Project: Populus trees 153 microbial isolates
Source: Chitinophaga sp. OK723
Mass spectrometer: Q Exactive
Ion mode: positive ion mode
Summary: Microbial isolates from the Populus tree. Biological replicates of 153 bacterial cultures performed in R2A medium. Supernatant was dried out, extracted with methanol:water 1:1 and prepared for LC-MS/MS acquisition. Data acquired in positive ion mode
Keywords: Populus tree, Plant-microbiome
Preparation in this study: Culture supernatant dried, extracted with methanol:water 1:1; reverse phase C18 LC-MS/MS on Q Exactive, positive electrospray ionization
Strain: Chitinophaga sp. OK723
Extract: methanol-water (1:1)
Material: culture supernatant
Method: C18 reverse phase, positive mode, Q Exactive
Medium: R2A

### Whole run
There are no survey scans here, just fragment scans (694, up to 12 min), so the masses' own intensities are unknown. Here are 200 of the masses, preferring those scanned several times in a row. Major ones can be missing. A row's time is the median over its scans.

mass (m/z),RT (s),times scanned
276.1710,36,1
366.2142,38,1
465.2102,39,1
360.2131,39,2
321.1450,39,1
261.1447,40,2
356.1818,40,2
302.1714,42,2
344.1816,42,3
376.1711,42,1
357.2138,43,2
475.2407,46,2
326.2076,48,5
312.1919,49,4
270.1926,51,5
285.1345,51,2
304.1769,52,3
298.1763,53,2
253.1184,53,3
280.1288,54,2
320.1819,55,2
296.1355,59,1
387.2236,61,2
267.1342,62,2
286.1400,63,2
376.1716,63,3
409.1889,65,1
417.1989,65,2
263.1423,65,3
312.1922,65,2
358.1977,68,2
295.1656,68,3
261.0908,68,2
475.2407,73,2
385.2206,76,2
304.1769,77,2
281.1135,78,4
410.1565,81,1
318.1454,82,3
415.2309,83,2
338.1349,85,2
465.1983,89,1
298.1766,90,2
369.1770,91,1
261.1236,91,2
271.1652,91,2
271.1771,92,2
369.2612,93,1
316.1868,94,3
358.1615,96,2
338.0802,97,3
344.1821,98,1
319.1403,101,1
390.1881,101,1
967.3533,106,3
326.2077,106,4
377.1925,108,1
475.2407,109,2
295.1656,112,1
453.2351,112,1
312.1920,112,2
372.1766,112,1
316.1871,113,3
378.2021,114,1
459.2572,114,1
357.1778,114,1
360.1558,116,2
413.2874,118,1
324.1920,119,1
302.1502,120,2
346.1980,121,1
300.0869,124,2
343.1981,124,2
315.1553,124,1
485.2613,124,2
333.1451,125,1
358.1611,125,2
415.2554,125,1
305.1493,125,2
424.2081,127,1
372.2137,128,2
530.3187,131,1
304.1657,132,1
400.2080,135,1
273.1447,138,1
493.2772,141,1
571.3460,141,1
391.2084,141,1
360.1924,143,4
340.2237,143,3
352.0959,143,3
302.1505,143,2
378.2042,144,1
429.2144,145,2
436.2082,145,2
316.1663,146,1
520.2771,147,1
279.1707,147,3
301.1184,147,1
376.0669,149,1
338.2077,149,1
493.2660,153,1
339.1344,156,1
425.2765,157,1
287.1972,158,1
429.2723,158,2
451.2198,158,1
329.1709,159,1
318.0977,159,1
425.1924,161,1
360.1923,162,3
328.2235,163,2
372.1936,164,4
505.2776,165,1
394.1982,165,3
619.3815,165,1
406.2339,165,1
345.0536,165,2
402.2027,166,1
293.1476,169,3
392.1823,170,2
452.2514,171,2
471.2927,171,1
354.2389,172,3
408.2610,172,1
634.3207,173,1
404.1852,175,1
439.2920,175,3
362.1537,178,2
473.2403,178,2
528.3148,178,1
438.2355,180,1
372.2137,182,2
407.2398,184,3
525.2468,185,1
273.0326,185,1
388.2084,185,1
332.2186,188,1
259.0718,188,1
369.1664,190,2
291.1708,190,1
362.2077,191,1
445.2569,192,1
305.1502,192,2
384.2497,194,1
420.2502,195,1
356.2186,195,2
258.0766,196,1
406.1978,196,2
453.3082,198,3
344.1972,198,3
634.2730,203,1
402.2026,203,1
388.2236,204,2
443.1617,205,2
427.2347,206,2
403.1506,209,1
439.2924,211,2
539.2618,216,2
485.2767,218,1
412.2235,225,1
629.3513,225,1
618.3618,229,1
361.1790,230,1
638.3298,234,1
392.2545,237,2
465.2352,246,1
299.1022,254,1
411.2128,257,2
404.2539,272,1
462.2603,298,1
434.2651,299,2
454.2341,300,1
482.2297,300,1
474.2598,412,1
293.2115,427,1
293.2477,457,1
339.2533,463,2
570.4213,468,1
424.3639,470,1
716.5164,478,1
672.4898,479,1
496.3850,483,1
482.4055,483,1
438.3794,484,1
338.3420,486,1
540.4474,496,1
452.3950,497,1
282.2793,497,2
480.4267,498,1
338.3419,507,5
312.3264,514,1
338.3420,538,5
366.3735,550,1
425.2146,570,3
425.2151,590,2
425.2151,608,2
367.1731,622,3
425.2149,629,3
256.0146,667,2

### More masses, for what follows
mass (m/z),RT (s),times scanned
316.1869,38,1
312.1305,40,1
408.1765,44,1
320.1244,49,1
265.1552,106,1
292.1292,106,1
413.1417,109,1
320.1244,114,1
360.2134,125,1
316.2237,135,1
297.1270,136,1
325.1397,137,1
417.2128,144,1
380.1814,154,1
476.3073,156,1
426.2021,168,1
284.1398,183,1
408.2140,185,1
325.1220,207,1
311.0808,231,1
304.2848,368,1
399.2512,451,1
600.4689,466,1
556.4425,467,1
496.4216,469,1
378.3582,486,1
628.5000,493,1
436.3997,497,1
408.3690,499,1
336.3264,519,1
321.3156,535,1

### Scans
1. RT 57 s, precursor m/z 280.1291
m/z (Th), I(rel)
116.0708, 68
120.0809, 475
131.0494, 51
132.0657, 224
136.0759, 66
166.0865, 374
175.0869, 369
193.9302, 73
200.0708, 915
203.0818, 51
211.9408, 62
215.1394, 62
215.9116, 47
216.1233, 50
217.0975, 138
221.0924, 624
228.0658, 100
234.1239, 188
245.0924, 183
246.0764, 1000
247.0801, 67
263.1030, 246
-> Formula C13H17N3O4, ion [M+H]+. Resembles asparaginyl-phenylalanine (NC(=O)CC(N)C(=O)NC(Cc1ccccc1)C(=O)O) but not peak for peak; possibly an isomer.

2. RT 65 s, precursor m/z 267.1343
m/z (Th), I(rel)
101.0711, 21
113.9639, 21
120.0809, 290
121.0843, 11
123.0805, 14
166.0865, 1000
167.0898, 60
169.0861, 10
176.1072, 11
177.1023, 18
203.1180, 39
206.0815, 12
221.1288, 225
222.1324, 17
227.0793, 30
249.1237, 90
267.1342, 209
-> Mass differences fit CH2O2 to 221.1288. Likely H-Thr-Phe-OH, CC(O)C(N)C(=O)NC(Cc1ccccc1)C(=O)O or a close isomer (C13H18N2O4, [M+H]+). Estimated probability 0.85. Likely class: Carboxylic acids and derivatives.

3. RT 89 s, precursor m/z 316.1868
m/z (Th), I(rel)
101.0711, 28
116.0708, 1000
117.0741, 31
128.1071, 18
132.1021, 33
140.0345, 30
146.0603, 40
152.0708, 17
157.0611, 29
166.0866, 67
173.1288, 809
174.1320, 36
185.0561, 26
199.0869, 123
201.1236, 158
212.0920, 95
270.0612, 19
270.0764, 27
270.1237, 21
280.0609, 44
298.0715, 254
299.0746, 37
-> Tentatively Leu-Ser-Pro, CC(C)CC(N)C(=O)NC(CO)C(=O)N1CCCC1C(=O)O or a related isomer (C14H25N3O5, [M+H]+). Estimated probability 0.51. Likely class: Carboxylic acids and derivatives.

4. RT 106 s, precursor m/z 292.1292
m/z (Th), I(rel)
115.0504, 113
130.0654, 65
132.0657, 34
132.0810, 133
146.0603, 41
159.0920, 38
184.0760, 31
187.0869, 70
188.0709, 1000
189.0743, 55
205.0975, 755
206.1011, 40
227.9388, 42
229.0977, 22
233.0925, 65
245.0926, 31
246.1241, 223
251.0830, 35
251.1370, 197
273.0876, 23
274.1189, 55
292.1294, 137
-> Mass differences fit CH2O2 to 246.1241. Likely NC(CO)C(=O)NC(Cc1c[nH]c2ccccc12)C(=O)O or a close isomer (C14H17N3O4, [M+H]+). Estimated probability 0.70.

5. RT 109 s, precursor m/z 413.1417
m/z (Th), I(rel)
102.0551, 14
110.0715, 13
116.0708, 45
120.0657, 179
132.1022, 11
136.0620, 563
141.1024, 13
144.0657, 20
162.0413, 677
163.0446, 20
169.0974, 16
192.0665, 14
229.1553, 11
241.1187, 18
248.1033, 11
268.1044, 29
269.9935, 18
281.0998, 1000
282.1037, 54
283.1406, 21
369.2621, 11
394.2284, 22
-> C15H20N6O8, [M+H]+: N6-Threonylcarbamoyladenosine or an isomer (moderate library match). CC(O)C(NC(=O)Nc1ncnc2c1ncn2C1OC(CO)C(O)C1O)C(=O)O

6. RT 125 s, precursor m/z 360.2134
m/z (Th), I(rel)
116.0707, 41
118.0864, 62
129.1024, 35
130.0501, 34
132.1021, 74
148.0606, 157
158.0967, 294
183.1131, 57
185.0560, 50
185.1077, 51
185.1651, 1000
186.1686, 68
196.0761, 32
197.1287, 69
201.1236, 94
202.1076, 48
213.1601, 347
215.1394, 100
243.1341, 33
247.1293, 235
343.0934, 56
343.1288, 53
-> Tentatively Ile-Val-Glu, CCC(C)C(N)C(=O)NC(C(=O)NC(CCC(=O)O)C(=O)O)C(C)C or a related isomer (C16H29N3O6, [M+H]+). Estimated probability 0.50.

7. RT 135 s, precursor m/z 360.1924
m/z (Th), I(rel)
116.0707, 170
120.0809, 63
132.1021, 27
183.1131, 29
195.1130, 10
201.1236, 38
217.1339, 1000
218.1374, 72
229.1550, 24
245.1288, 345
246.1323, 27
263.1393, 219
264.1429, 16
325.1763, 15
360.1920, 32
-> Likely Pro-Phe-Pro, O=C(NC(Cc1ccccc1)C(=O)N1CCCC1C(=O)O)C1CCCN1 or a close isomer (C19H25N3O4, [M+H]+). Estimated probability 0.74.

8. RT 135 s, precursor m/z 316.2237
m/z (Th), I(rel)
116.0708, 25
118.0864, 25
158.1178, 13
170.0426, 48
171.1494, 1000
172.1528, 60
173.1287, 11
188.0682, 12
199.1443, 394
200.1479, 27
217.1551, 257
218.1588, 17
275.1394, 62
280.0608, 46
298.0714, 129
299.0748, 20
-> Likely CC(C)C(N)C(=O)NC(C(=O)NC(C(=O)O)C(C)C)C(C)C or a close isomer (C15H29N3O4, [M+H]+). Estimated probability 0.71.

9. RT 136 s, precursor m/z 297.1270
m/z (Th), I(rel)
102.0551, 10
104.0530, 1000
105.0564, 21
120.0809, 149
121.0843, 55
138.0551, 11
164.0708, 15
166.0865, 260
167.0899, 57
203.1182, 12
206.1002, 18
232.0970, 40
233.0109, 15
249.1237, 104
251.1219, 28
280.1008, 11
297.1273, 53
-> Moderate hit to H-Met-Phe-OH, CSCCC(N)C(=O)NC(Cc1ccccc1)C(=O)O; C14H20N2O3S as [M+H]+. The formula is firmer than the structure.

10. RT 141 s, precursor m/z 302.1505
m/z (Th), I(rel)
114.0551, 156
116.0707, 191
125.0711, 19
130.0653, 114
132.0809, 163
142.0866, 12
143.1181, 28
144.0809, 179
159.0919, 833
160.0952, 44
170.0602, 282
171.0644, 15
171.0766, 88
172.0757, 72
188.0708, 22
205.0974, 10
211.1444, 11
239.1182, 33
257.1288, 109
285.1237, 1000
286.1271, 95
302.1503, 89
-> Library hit: trp-pro; C16H19N3O3; [M+H]+; NC(Cc1c[nH]c2ccccc12)C(=O)N1CCCC1C(=O)O.

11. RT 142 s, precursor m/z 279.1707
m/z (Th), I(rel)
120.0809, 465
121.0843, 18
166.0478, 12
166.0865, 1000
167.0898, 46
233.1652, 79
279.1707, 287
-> Tentatively H-Leu-Phe-OH, CC(C)CC(N)C(=O)NC(Cc1ccccc1)C(=O)O or a related isomer (C15H22N2O3, [M+H]+). Estimated probability 0.58.

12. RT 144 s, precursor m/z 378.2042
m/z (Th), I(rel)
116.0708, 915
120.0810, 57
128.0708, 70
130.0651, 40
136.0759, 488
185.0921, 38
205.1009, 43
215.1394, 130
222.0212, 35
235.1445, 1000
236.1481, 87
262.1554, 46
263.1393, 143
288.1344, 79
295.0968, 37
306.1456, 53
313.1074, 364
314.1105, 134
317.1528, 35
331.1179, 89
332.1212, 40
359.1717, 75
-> Tentatively Tyr-Val-Pro, CC(C)C(NC(=O)C(N)Cc1ccc(O)cc1)C(=O)N1CCCC1C(=O)O or a related isomer (C19H27N3O5, [M+H]+). Estimated probability 0.66.

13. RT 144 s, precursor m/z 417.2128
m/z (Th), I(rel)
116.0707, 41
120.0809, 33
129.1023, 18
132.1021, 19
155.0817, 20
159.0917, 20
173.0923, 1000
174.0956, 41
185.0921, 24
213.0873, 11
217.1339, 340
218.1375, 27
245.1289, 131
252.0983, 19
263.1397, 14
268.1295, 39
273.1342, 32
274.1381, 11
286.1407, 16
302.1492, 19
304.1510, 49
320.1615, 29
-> Tentatively O=C(O)CNC(=O)C1CCCN1C(=O)C(Cc1ccccc1)NC(=O)C1CCCN1 or a related isomer (C21H28N4O5, [M+H]+). Estimated probability 0.52.

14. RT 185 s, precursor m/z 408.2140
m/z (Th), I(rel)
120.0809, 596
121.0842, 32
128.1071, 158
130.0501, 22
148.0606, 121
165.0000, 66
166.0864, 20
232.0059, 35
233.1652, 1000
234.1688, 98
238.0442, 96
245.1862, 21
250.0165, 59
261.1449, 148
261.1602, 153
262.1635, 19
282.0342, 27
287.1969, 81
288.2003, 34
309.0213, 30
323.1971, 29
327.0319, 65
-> Tentatively Phe-Leu-Glu, CC(C)CC(NC(=O)C(N)Cc1ccccc1)C(=O)NC(CCC(=O)O)C(=O)O or a related isomer (C20H29N3O6, [M+H]+). Estimated probability 0.52.
Candidates for C20H29N3O6 [M+H]+, with the chance of each:
- Phe-Leu-Glu, CC(C)CC(NC(=O)C(N)Cc1ccccc1)C(=O)NC(CCC(=O)O)C(=O)O: 0.15
- Phe-Ile-Glu, CCC(C)C(NC(=O)C(N)Cc1ccccc1)C(=O)NC(CCC(=O)O)C(=O)O: 0.11
- Ile-Phe-Glu, CCC(C)C(N)C(=O)NC(Cc1ccccc1)C(=O)NC(CCC(=O)O)C(=O)O: 0.03
- other: 0.71

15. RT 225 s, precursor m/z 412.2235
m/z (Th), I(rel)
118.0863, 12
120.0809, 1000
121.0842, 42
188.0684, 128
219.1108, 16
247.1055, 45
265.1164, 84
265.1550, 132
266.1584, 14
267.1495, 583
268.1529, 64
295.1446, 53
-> Likely Phe-Phe-Val, CC(C)C(NC(=O)C(Cc1ccccc1)NC(=O)C(N)Cc1ccccc1)C(=O)O or a close isomer (C23H29N3O4, [M+H]+). Estimated probability 0.73.

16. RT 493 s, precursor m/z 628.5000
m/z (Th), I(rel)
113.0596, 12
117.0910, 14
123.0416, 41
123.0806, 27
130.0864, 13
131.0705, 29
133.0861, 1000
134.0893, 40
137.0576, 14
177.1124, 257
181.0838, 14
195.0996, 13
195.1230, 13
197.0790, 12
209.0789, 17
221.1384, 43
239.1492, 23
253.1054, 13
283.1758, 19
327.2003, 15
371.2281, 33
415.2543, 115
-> Tentatively CCCCCCCCCCCCCCOCCOCCOCCOCCOCCOCCOCCOCCOCCO or a related isomer (C32H66O10, [M+NH4]+). Estimated probability 0.52.

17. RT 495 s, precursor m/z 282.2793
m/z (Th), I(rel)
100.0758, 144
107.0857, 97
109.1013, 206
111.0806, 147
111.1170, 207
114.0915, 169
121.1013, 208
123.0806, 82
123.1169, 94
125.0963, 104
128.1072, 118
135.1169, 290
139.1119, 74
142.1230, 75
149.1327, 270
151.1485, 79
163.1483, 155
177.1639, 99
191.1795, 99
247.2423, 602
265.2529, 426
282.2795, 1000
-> Mass differences fit NH3 to 265.2529, H2O + NH3 to 247.2423. A weak lead: FA 18:1 amide, C18H35NO, [M+H]+. Estimated probability 0.52.

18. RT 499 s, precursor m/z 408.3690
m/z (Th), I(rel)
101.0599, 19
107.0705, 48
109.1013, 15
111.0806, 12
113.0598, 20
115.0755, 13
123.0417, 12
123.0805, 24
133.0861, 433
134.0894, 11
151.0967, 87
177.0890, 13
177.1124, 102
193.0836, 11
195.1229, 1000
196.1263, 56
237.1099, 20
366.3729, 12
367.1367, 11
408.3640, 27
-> Tentatively 2-[2-[2-(2-tetradecoxyethoxy)ethoxy]ethoxy]ethanol, CCCCCCCCCCCCCCOCCOCCOCCOCCO or a related isomer (C22H46O5, [M+NH4]+). Estimated probability 0.69. Likely class: Organooxygen compounds.

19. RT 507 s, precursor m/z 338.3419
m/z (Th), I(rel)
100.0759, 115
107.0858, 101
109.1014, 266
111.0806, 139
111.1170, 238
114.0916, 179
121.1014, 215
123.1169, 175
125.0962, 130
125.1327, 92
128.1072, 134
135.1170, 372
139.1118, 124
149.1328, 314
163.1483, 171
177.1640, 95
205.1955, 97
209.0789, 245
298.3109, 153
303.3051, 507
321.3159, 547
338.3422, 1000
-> Level 3: C22H43NO | [M+H]+ | FA 22:1 amide or isomer.

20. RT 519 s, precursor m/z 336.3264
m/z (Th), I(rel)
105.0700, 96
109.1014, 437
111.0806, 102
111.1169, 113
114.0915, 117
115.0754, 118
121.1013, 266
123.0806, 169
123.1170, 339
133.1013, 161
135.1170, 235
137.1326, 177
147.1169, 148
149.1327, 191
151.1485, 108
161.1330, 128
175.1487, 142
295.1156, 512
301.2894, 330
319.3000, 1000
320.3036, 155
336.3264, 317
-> Mass differences fit NH3 to 319.3000, H2O + NH3 to 301.2894. Likely the lipid FA 22:2 amide (C22H41NO, [M+H]+). Estimated probability 0.83.

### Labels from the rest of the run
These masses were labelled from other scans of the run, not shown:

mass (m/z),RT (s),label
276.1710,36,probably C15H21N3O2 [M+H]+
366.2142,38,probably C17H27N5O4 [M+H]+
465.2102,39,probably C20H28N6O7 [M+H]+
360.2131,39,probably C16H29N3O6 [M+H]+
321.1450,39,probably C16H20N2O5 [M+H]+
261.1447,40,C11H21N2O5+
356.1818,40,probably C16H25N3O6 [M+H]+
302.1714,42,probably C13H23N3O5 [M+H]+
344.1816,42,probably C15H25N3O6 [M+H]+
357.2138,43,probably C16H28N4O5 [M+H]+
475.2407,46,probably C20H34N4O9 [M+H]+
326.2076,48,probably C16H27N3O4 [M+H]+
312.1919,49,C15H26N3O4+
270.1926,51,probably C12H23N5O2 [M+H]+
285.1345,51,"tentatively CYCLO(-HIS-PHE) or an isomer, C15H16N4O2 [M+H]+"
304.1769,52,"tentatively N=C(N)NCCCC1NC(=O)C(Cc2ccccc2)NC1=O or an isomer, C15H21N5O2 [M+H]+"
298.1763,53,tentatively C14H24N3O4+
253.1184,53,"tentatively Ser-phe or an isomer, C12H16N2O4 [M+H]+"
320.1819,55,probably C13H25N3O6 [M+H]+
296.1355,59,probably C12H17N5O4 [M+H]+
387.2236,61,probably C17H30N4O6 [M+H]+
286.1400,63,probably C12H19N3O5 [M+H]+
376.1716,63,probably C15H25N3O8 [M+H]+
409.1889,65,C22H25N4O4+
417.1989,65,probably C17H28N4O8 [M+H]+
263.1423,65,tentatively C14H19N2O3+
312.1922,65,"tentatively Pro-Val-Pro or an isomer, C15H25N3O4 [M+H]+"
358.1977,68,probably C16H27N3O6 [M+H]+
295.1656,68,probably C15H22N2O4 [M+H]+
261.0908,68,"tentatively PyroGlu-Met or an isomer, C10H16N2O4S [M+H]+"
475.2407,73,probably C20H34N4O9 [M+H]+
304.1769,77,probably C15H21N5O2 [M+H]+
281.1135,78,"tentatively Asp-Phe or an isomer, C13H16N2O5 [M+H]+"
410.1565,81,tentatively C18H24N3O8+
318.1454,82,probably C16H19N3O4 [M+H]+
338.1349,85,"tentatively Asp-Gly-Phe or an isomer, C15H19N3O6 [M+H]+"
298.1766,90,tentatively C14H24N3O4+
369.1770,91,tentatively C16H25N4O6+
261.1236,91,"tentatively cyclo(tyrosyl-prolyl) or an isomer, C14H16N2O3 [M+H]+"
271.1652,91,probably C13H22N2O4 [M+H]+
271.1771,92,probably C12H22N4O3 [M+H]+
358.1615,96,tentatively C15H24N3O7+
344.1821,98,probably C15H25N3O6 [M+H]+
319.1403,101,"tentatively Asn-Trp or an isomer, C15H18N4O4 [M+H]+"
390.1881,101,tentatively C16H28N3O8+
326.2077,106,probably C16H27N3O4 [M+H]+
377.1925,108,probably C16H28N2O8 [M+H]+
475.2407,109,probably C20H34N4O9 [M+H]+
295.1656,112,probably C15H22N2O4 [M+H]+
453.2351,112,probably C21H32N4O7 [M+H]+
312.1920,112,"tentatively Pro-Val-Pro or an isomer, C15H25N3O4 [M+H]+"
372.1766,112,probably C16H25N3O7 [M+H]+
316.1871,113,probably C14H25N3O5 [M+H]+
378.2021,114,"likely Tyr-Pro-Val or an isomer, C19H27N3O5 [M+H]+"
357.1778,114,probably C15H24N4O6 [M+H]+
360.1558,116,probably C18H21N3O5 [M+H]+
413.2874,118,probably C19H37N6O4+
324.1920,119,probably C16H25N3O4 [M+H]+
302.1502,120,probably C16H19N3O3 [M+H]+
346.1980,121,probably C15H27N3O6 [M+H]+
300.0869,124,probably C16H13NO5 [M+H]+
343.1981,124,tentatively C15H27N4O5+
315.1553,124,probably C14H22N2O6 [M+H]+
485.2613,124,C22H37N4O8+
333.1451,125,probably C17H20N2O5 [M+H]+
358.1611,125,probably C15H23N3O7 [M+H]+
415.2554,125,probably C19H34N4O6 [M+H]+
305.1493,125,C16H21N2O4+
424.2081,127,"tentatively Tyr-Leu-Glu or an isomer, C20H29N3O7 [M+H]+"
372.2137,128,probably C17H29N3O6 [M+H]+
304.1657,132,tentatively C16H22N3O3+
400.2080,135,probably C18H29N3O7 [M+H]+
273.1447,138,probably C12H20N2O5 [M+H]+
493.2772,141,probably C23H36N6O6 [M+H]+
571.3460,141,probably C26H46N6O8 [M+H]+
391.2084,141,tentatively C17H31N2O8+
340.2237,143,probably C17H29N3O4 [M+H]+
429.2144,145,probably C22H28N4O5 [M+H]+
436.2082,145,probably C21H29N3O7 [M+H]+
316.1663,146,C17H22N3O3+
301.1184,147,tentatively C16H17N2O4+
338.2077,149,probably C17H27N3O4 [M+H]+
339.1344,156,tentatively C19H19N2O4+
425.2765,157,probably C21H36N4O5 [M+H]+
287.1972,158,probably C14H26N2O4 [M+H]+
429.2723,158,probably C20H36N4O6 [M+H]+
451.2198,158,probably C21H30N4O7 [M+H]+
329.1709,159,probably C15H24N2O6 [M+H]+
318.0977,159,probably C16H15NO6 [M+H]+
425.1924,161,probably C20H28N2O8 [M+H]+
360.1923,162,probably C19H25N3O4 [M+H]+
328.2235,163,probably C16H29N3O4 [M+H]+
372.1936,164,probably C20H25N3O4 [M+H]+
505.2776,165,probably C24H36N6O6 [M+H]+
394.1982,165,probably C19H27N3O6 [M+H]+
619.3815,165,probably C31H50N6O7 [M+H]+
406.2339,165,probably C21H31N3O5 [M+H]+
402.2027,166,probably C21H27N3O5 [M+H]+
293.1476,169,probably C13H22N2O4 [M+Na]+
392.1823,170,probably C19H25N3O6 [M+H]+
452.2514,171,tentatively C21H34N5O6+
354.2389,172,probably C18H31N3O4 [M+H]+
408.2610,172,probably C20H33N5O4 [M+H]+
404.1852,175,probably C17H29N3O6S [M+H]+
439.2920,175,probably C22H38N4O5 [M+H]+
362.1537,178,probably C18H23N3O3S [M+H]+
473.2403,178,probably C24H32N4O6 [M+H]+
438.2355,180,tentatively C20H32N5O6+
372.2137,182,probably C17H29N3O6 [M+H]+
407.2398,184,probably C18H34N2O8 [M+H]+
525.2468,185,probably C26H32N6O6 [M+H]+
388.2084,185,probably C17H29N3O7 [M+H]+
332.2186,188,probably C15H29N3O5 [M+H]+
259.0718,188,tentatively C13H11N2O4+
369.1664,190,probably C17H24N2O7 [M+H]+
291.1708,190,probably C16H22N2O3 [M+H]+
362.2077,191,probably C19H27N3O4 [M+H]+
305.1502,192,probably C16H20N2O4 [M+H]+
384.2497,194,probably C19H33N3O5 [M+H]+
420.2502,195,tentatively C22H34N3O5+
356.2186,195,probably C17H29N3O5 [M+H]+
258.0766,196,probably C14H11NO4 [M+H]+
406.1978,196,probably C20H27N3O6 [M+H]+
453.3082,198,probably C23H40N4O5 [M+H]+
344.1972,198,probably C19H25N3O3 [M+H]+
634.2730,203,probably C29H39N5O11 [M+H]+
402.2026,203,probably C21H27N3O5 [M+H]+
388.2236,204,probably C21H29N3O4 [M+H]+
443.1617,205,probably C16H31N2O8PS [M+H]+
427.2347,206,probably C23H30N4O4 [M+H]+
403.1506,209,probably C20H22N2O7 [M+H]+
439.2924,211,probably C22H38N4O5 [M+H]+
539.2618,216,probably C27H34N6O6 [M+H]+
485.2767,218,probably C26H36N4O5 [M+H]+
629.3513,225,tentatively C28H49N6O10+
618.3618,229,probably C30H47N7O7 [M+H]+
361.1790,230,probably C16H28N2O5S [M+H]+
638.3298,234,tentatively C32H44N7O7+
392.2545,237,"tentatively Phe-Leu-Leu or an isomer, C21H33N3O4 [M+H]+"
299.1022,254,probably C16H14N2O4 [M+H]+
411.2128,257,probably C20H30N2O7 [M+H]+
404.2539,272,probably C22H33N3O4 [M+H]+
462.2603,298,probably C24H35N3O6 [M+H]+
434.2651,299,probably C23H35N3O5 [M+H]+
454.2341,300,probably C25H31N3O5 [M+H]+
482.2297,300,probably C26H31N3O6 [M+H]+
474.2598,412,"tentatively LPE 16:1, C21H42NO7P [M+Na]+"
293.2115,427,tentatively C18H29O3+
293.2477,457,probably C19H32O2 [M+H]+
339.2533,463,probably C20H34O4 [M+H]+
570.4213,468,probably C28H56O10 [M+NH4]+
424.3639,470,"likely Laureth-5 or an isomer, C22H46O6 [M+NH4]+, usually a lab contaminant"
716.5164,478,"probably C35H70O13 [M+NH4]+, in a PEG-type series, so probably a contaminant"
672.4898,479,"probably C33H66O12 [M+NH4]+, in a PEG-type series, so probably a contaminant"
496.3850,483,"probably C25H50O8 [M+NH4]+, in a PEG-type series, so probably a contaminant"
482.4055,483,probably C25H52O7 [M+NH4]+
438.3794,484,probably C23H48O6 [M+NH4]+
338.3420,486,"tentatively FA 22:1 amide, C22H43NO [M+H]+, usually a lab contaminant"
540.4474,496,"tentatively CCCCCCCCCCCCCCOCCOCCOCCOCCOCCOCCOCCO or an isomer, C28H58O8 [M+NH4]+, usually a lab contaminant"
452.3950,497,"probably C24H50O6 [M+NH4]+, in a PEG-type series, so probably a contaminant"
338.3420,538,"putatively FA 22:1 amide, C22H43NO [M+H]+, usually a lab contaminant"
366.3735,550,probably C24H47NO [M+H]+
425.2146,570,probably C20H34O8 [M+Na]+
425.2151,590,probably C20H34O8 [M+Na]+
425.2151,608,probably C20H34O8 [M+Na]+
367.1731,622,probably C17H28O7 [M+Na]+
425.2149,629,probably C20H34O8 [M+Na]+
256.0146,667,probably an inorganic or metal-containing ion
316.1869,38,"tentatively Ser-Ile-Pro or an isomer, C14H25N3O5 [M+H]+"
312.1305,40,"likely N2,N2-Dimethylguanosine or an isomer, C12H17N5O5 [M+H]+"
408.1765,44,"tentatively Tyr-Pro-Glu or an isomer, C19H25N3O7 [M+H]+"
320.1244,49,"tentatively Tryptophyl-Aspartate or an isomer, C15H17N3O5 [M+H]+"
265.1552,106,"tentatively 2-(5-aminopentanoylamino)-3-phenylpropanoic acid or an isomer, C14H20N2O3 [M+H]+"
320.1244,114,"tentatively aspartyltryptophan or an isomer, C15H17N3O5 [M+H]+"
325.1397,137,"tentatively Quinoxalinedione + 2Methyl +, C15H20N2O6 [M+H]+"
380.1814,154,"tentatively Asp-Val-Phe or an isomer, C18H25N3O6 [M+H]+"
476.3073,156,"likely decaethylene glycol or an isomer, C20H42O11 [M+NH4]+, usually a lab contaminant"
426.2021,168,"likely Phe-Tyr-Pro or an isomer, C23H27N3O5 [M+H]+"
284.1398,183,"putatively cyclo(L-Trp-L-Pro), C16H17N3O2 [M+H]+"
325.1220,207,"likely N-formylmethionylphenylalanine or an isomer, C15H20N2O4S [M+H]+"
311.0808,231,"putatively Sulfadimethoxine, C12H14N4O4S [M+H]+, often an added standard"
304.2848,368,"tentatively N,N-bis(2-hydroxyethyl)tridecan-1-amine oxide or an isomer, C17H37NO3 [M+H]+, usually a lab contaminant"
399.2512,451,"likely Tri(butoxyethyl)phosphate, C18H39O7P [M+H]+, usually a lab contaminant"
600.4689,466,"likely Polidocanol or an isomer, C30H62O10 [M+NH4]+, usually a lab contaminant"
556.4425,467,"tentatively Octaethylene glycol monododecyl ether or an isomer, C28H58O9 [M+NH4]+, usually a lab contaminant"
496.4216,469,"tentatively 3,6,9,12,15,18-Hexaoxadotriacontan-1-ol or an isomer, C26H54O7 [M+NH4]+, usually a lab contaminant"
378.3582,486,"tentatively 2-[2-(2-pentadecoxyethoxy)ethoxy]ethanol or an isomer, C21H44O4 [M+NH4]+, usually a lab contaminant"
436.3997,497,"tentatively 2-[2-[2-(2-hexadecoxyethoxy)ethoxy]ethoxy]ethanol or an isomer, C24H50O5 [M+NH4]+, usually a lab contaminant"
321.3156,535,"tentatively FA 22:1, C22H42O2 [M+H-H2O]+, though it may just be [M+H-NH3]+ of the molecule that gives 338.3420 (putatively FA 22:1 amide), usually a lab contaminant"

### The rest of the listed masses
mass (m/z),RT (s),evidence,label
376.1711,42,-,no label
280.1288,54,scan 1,"tentatively asparaginyl-phenylalanine or an isomer, C13H17N3O4 [M+H]+"
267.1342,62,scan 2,"likely H-Thr-Phe-OH or an isomer, C13H18N2O4 [M+H]+"
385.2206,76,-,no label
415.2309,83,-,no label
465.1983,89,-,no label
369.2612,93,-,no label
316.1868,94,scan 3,"tentatively Leu-Ser-Pro or an isomer, C14H25N3O5 [M+H]+"
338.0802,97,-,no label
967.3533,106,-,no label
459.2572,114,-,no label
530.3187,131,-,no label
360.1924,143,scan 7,"likely Pro-Phe-Pro or an isomer, C19H25N3O4 [M+H]+"
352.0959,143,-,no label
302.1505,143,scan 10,"putatively trp-pro, C16H19N3O3 [M+H]+"
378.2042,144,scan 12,"tentatively Tyr-Val-Pro or an isomer, C19H27N3O5 [M+H]+"
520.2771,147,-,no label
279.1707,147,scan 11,"tentatively H-Leu-Phe-OH or an isomer, C15H22N2O3 [M+H]+"
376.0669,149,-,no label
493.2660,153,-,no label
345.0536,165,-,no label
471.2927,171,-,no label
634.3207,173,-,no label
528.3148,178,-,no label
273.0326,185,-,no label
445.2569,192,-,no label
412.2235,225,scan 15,"likely Phe-Phe-Val or an isomer, C23H29N3O4 [M+H]+"
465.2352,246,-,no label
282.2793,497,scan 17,"tentatively FA 18:1 amide, C18H35NO [M+H]+, usually a lab contaminant"
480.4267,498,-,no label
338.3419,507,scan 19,"tentatively FA 22:1 amide or an isomer, C22H43NO [M+H]+, usually a lab contaminant"
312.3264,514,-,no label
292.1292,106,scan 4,"likely NC(CO)C(=O)NC(Cc1c[nH]c2ccccc12)C(=O)O or an isomer, C14H17N3O4 [M+H]+"
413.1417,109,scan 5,"tentatively N6-Threonylcarbamoyladenosine or an isomer, C15H20N6O8 [M+H]+"
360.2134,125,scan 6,"tentatively Ile-Val-Glu or an isomer, C16H29N3O6 [M+H]+"
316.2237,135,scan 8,"likely CC(C)C(N)C(=O)NC(C(=O)NC(C(=O)O)C(C)C)C(C)C or an isomer, C15H29N3O4 [M+H]+"
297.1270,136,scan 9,"tentatively H-Met-Phe-OH or an isomer, C14H20N2O3S [M+H]+"
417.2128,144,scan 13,"tentatively O=C(O)CNC(=O)C1CCCN1C(=O)C(Cc1ccccc1)NC(=O)C1CCCN1 or an isomer, C21H28N4O5 [M+H]+"
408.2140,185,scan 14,"tentatively Phe-Leu-Glu or an isomer, C20H29N3O6 [M+H]+"
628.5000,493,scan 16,"tentatively CCCCCCCCCCCCCCOCCOCCOCCOCCOCCOCCOCCOCCOCCO or an isomer, C32H66O10 [M+NH4]+, usually a lab contaminant"
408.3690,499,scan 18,"tentatively 2-[2-[2-(2-tetradecoxyethoxy)ethoxy]ethoxy]ethanol or an isomer, C22H46O5 [M+NH4]+, usually a lab contaminant"
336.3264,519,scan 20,"likely FA 22:2 amide, C22H41NO [M+H]+, usually a lab contaminant"

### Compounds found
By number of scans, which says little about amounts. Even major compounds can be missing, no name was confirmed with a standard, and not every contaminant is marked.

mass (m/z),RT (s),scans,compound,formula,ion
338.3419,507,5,"tentatively FA 22:1 amide or an isomer, usually a lab contaminant",C22H43NO,[M+H]+
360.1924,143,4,likely Pro-Phe-Pro or an isomer,C19H25N3O4,[M+H]+
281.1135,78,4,tentatively Asp-Phe or an isomer,C13H16N2O5,[M+H]+
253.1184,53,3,tentatively Ser-phe or an isomer,C12H16N2O4,[M+H]+
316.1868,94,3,tentatively Leu-Ser-Pro or an isomer,C14H25N3O5,[M+H]+
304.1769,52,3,tentatively N=C(N)NCCCC1NC(=O)C(Cc2ccccc2)NC1=O or an isomer,C15H21N5O2,[M+H]+
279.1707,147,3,tentatively H-Leu-Phe-OH or an isomer,C15H22N2O3,[M+H]+
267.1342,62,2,likely H-Thr-Phe-OH or an isomer,C13H18N2O4,[M+H]+
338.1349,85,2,tentatively Asp-Gly-Phe or an isomer,C15H19N3O6,[M+H]+
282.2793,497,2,"tentatively FA 18:1 amide, usually a lab contaminant",C18H35NO,[M+H]+
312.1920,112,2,tentatively Pro-Val-Pro or an isomer,C15H25N3O4,[M+H]+
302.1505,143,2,putatively trp-pro,C16H19N3O3,[M+H]+
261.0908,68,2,tentatively PyroGlu-Met or an isomer,C10H16N2O4S,[M+H]+
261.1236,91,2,tentatively cyclo(tyrosyl-prolyl) or an isomer,C14H16N2O3,[M+H]+
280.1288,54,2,tentatively asparaginyl-phenylalanine or an isomer,C13H17N3O4,[M+H]+
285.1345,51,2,tentatively CYCLO(-HIS-PHE) or an isomer,C15H16N4O2,[M+H]+
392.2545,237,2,tentatively Phe-Leu-Leu or an isomer,C21H33N3O4,[M+H]+
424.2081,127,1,tentatively Tyr-Leu-Glu or an isomer,C20H29N3O7,[M+H]+
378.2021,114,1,likely Tyr-Pro-Val or an isomer,C19H27N3O5,[M+H]+
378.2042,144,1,tentatively Tyr-Val-Pro or an isomer,C19H27N3O5,[M+H]+
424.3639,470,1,"likely Laureth-5 or an isomer, usually a lab contaminant",C22H46O6,[M+NH4]+
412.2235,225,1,likely Phe-Phe-Val or an isomer,C23H29N3O4,[M+H]+
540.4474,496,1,"tentatively CCCCCCCCCCCCCCOCCOCCOCCOCCOCCOCCOCCO or an isomer, usually a lab contaminant",C28H58O8,[M+NH4]+
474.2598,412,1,tentatively LPE 16:1,C21H42NO7P,[M+Na]+
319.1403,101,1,tentatively Asn-Trp or an isomer,C15H18N4O4,[M+H]+
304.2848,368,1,"tentatively N,N-bis(2-hydroxyethyl)tridecan-1-amine oxide or an isomer, usually a lab contaminant",C17H37NO3,[M+H]+
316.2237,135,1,likely CC(C)C(N)C(=O)NC(C(=O)NC(C(=O)O)C(C)C)C(C)C or an isomer,C15H29N3O4,[M+H]+
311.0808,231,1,"putatively Sulfadimethoxine, often an added standard",C12H14N4O4S,[M+H]+
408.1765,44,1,tentatively Tyr-Pro-Glu or an isomer,C19H25N3O7,[M+H]+
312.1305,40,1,"likely N2,N2-Dimethylguanosine or an isomer",C12H17N5O5,[M+H]+
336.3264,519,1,"likely FA 22:2 amide, usually a lab contaminant",C22H41NO,[M+H]+
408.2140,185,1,tentatively Phe-Leu-Glu or an isomer,C20H29N3O6,[M+H]+
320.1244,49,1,tentatively Tryptophyl-Aspartate or an isomer,C15H17N3O5,[M+H]+
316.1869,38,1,tentatively Ser-Ile-Pro or an isomer,C14H25N3O5,[M+H]+
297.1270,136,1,tentatively H-Met-Phe-OH or an isomer,C14H20N2O3S,[M+H]+
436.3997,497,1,"tentatively 2-[2-[2-(2-hexadecoxyethoxy)ethoxy]ethoxy]ethanol or an isomer, usually a lab contaminant",C24H50O5,[M+NH4]+
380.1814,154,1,tentatively Asp-Val-Phe or an isomer,C18H25N3O6,[M+H]+
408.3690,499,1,"tentatively 2-[2-[2-(2-tetradecoxyethoxy)ethoxy]ethoxy]ethanol or an isomer, usually a lab contaminant",C22H46O5,[M+NH4]+
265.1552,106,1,tentatively 2-(5-aminopentanoylamino)-3-phenylpropanoic acid or an isomer,C14H20N2O3,[M+H]+
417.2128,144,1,tentatively O=C(O)CNC(=O)C1CCCN1C(=O)C(Cc1ccccc1)NC(=O)C1CCCN1 or an isomer,C21H28N4O5,[M+H]+
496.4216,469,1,"tentatively 3,6,9,12,15,18-Hexaoxadotriacontan-1-ol or an isomer, usually a lab contaminant",C26H54O7,[M+NH4]+
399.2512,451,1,"likely Tri(butoxyethyl)phosphate, usually a lab contaminant",C18H39O7P,[M+H]+
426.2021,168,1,likely Phe-Tyr-Pro or an isomer,C23H27N3O5,[M+H]+
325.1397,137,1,tentatively Quinoxalinedione + 2Methyl +,C15H20N2O6,[M+H]+
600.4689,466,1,"likely Polidocanol or an isomer, usually a lab contaminant",C30H62O10,[M+NH4]+
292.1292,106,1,likely NC(CO)C(=O)NC(Cc1c[nH]c2ccccc12)C(=O)O or an isomer,C14H17N3O4,[M+H]+
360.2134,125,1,tentatively Ile-Val-Glu or an isomer,C16H29N3O6,[M+H]+
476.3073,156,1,"likely decaethylene glycol or an isomer, usually a lab contaminant",C20H42O11,[M+NH4]+
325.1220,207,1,likely N-formylmethionylphenylalanine or an isomer,C15H20N2O4S,[M+H]+
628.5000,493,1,"tentatively CCCCCCCCCCCCCCOCCOCCOCCOCCOCCOCCOCCOCCOCCO or an isomer, usually a lab contaminant",C32H66O10,[M+NH4]+
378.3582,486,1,"tentatively 2-[2-(2-pentadecoxyethoxy)ethoxy]ethanol or an isomer, usually a lab contaminant",C21H44O4,[M+NH4]+
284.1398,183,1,putatively cyclo(L-Trp-L-Pro),C16H17N3O2,[M+H]+
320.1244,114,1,tentatively aspartyltryptophan or an isomer,C15H17N3O5,[M+H]+
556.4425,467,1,"tentatively Octaethylene glycol monododecyl ether or an isomer, usually a lab contaminant",C28H58O9,[M+NH4]+
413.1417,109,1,tentatively N6-Threonylcarbamoyladenosine or an isomer,C15H20N6O8,[M+H]+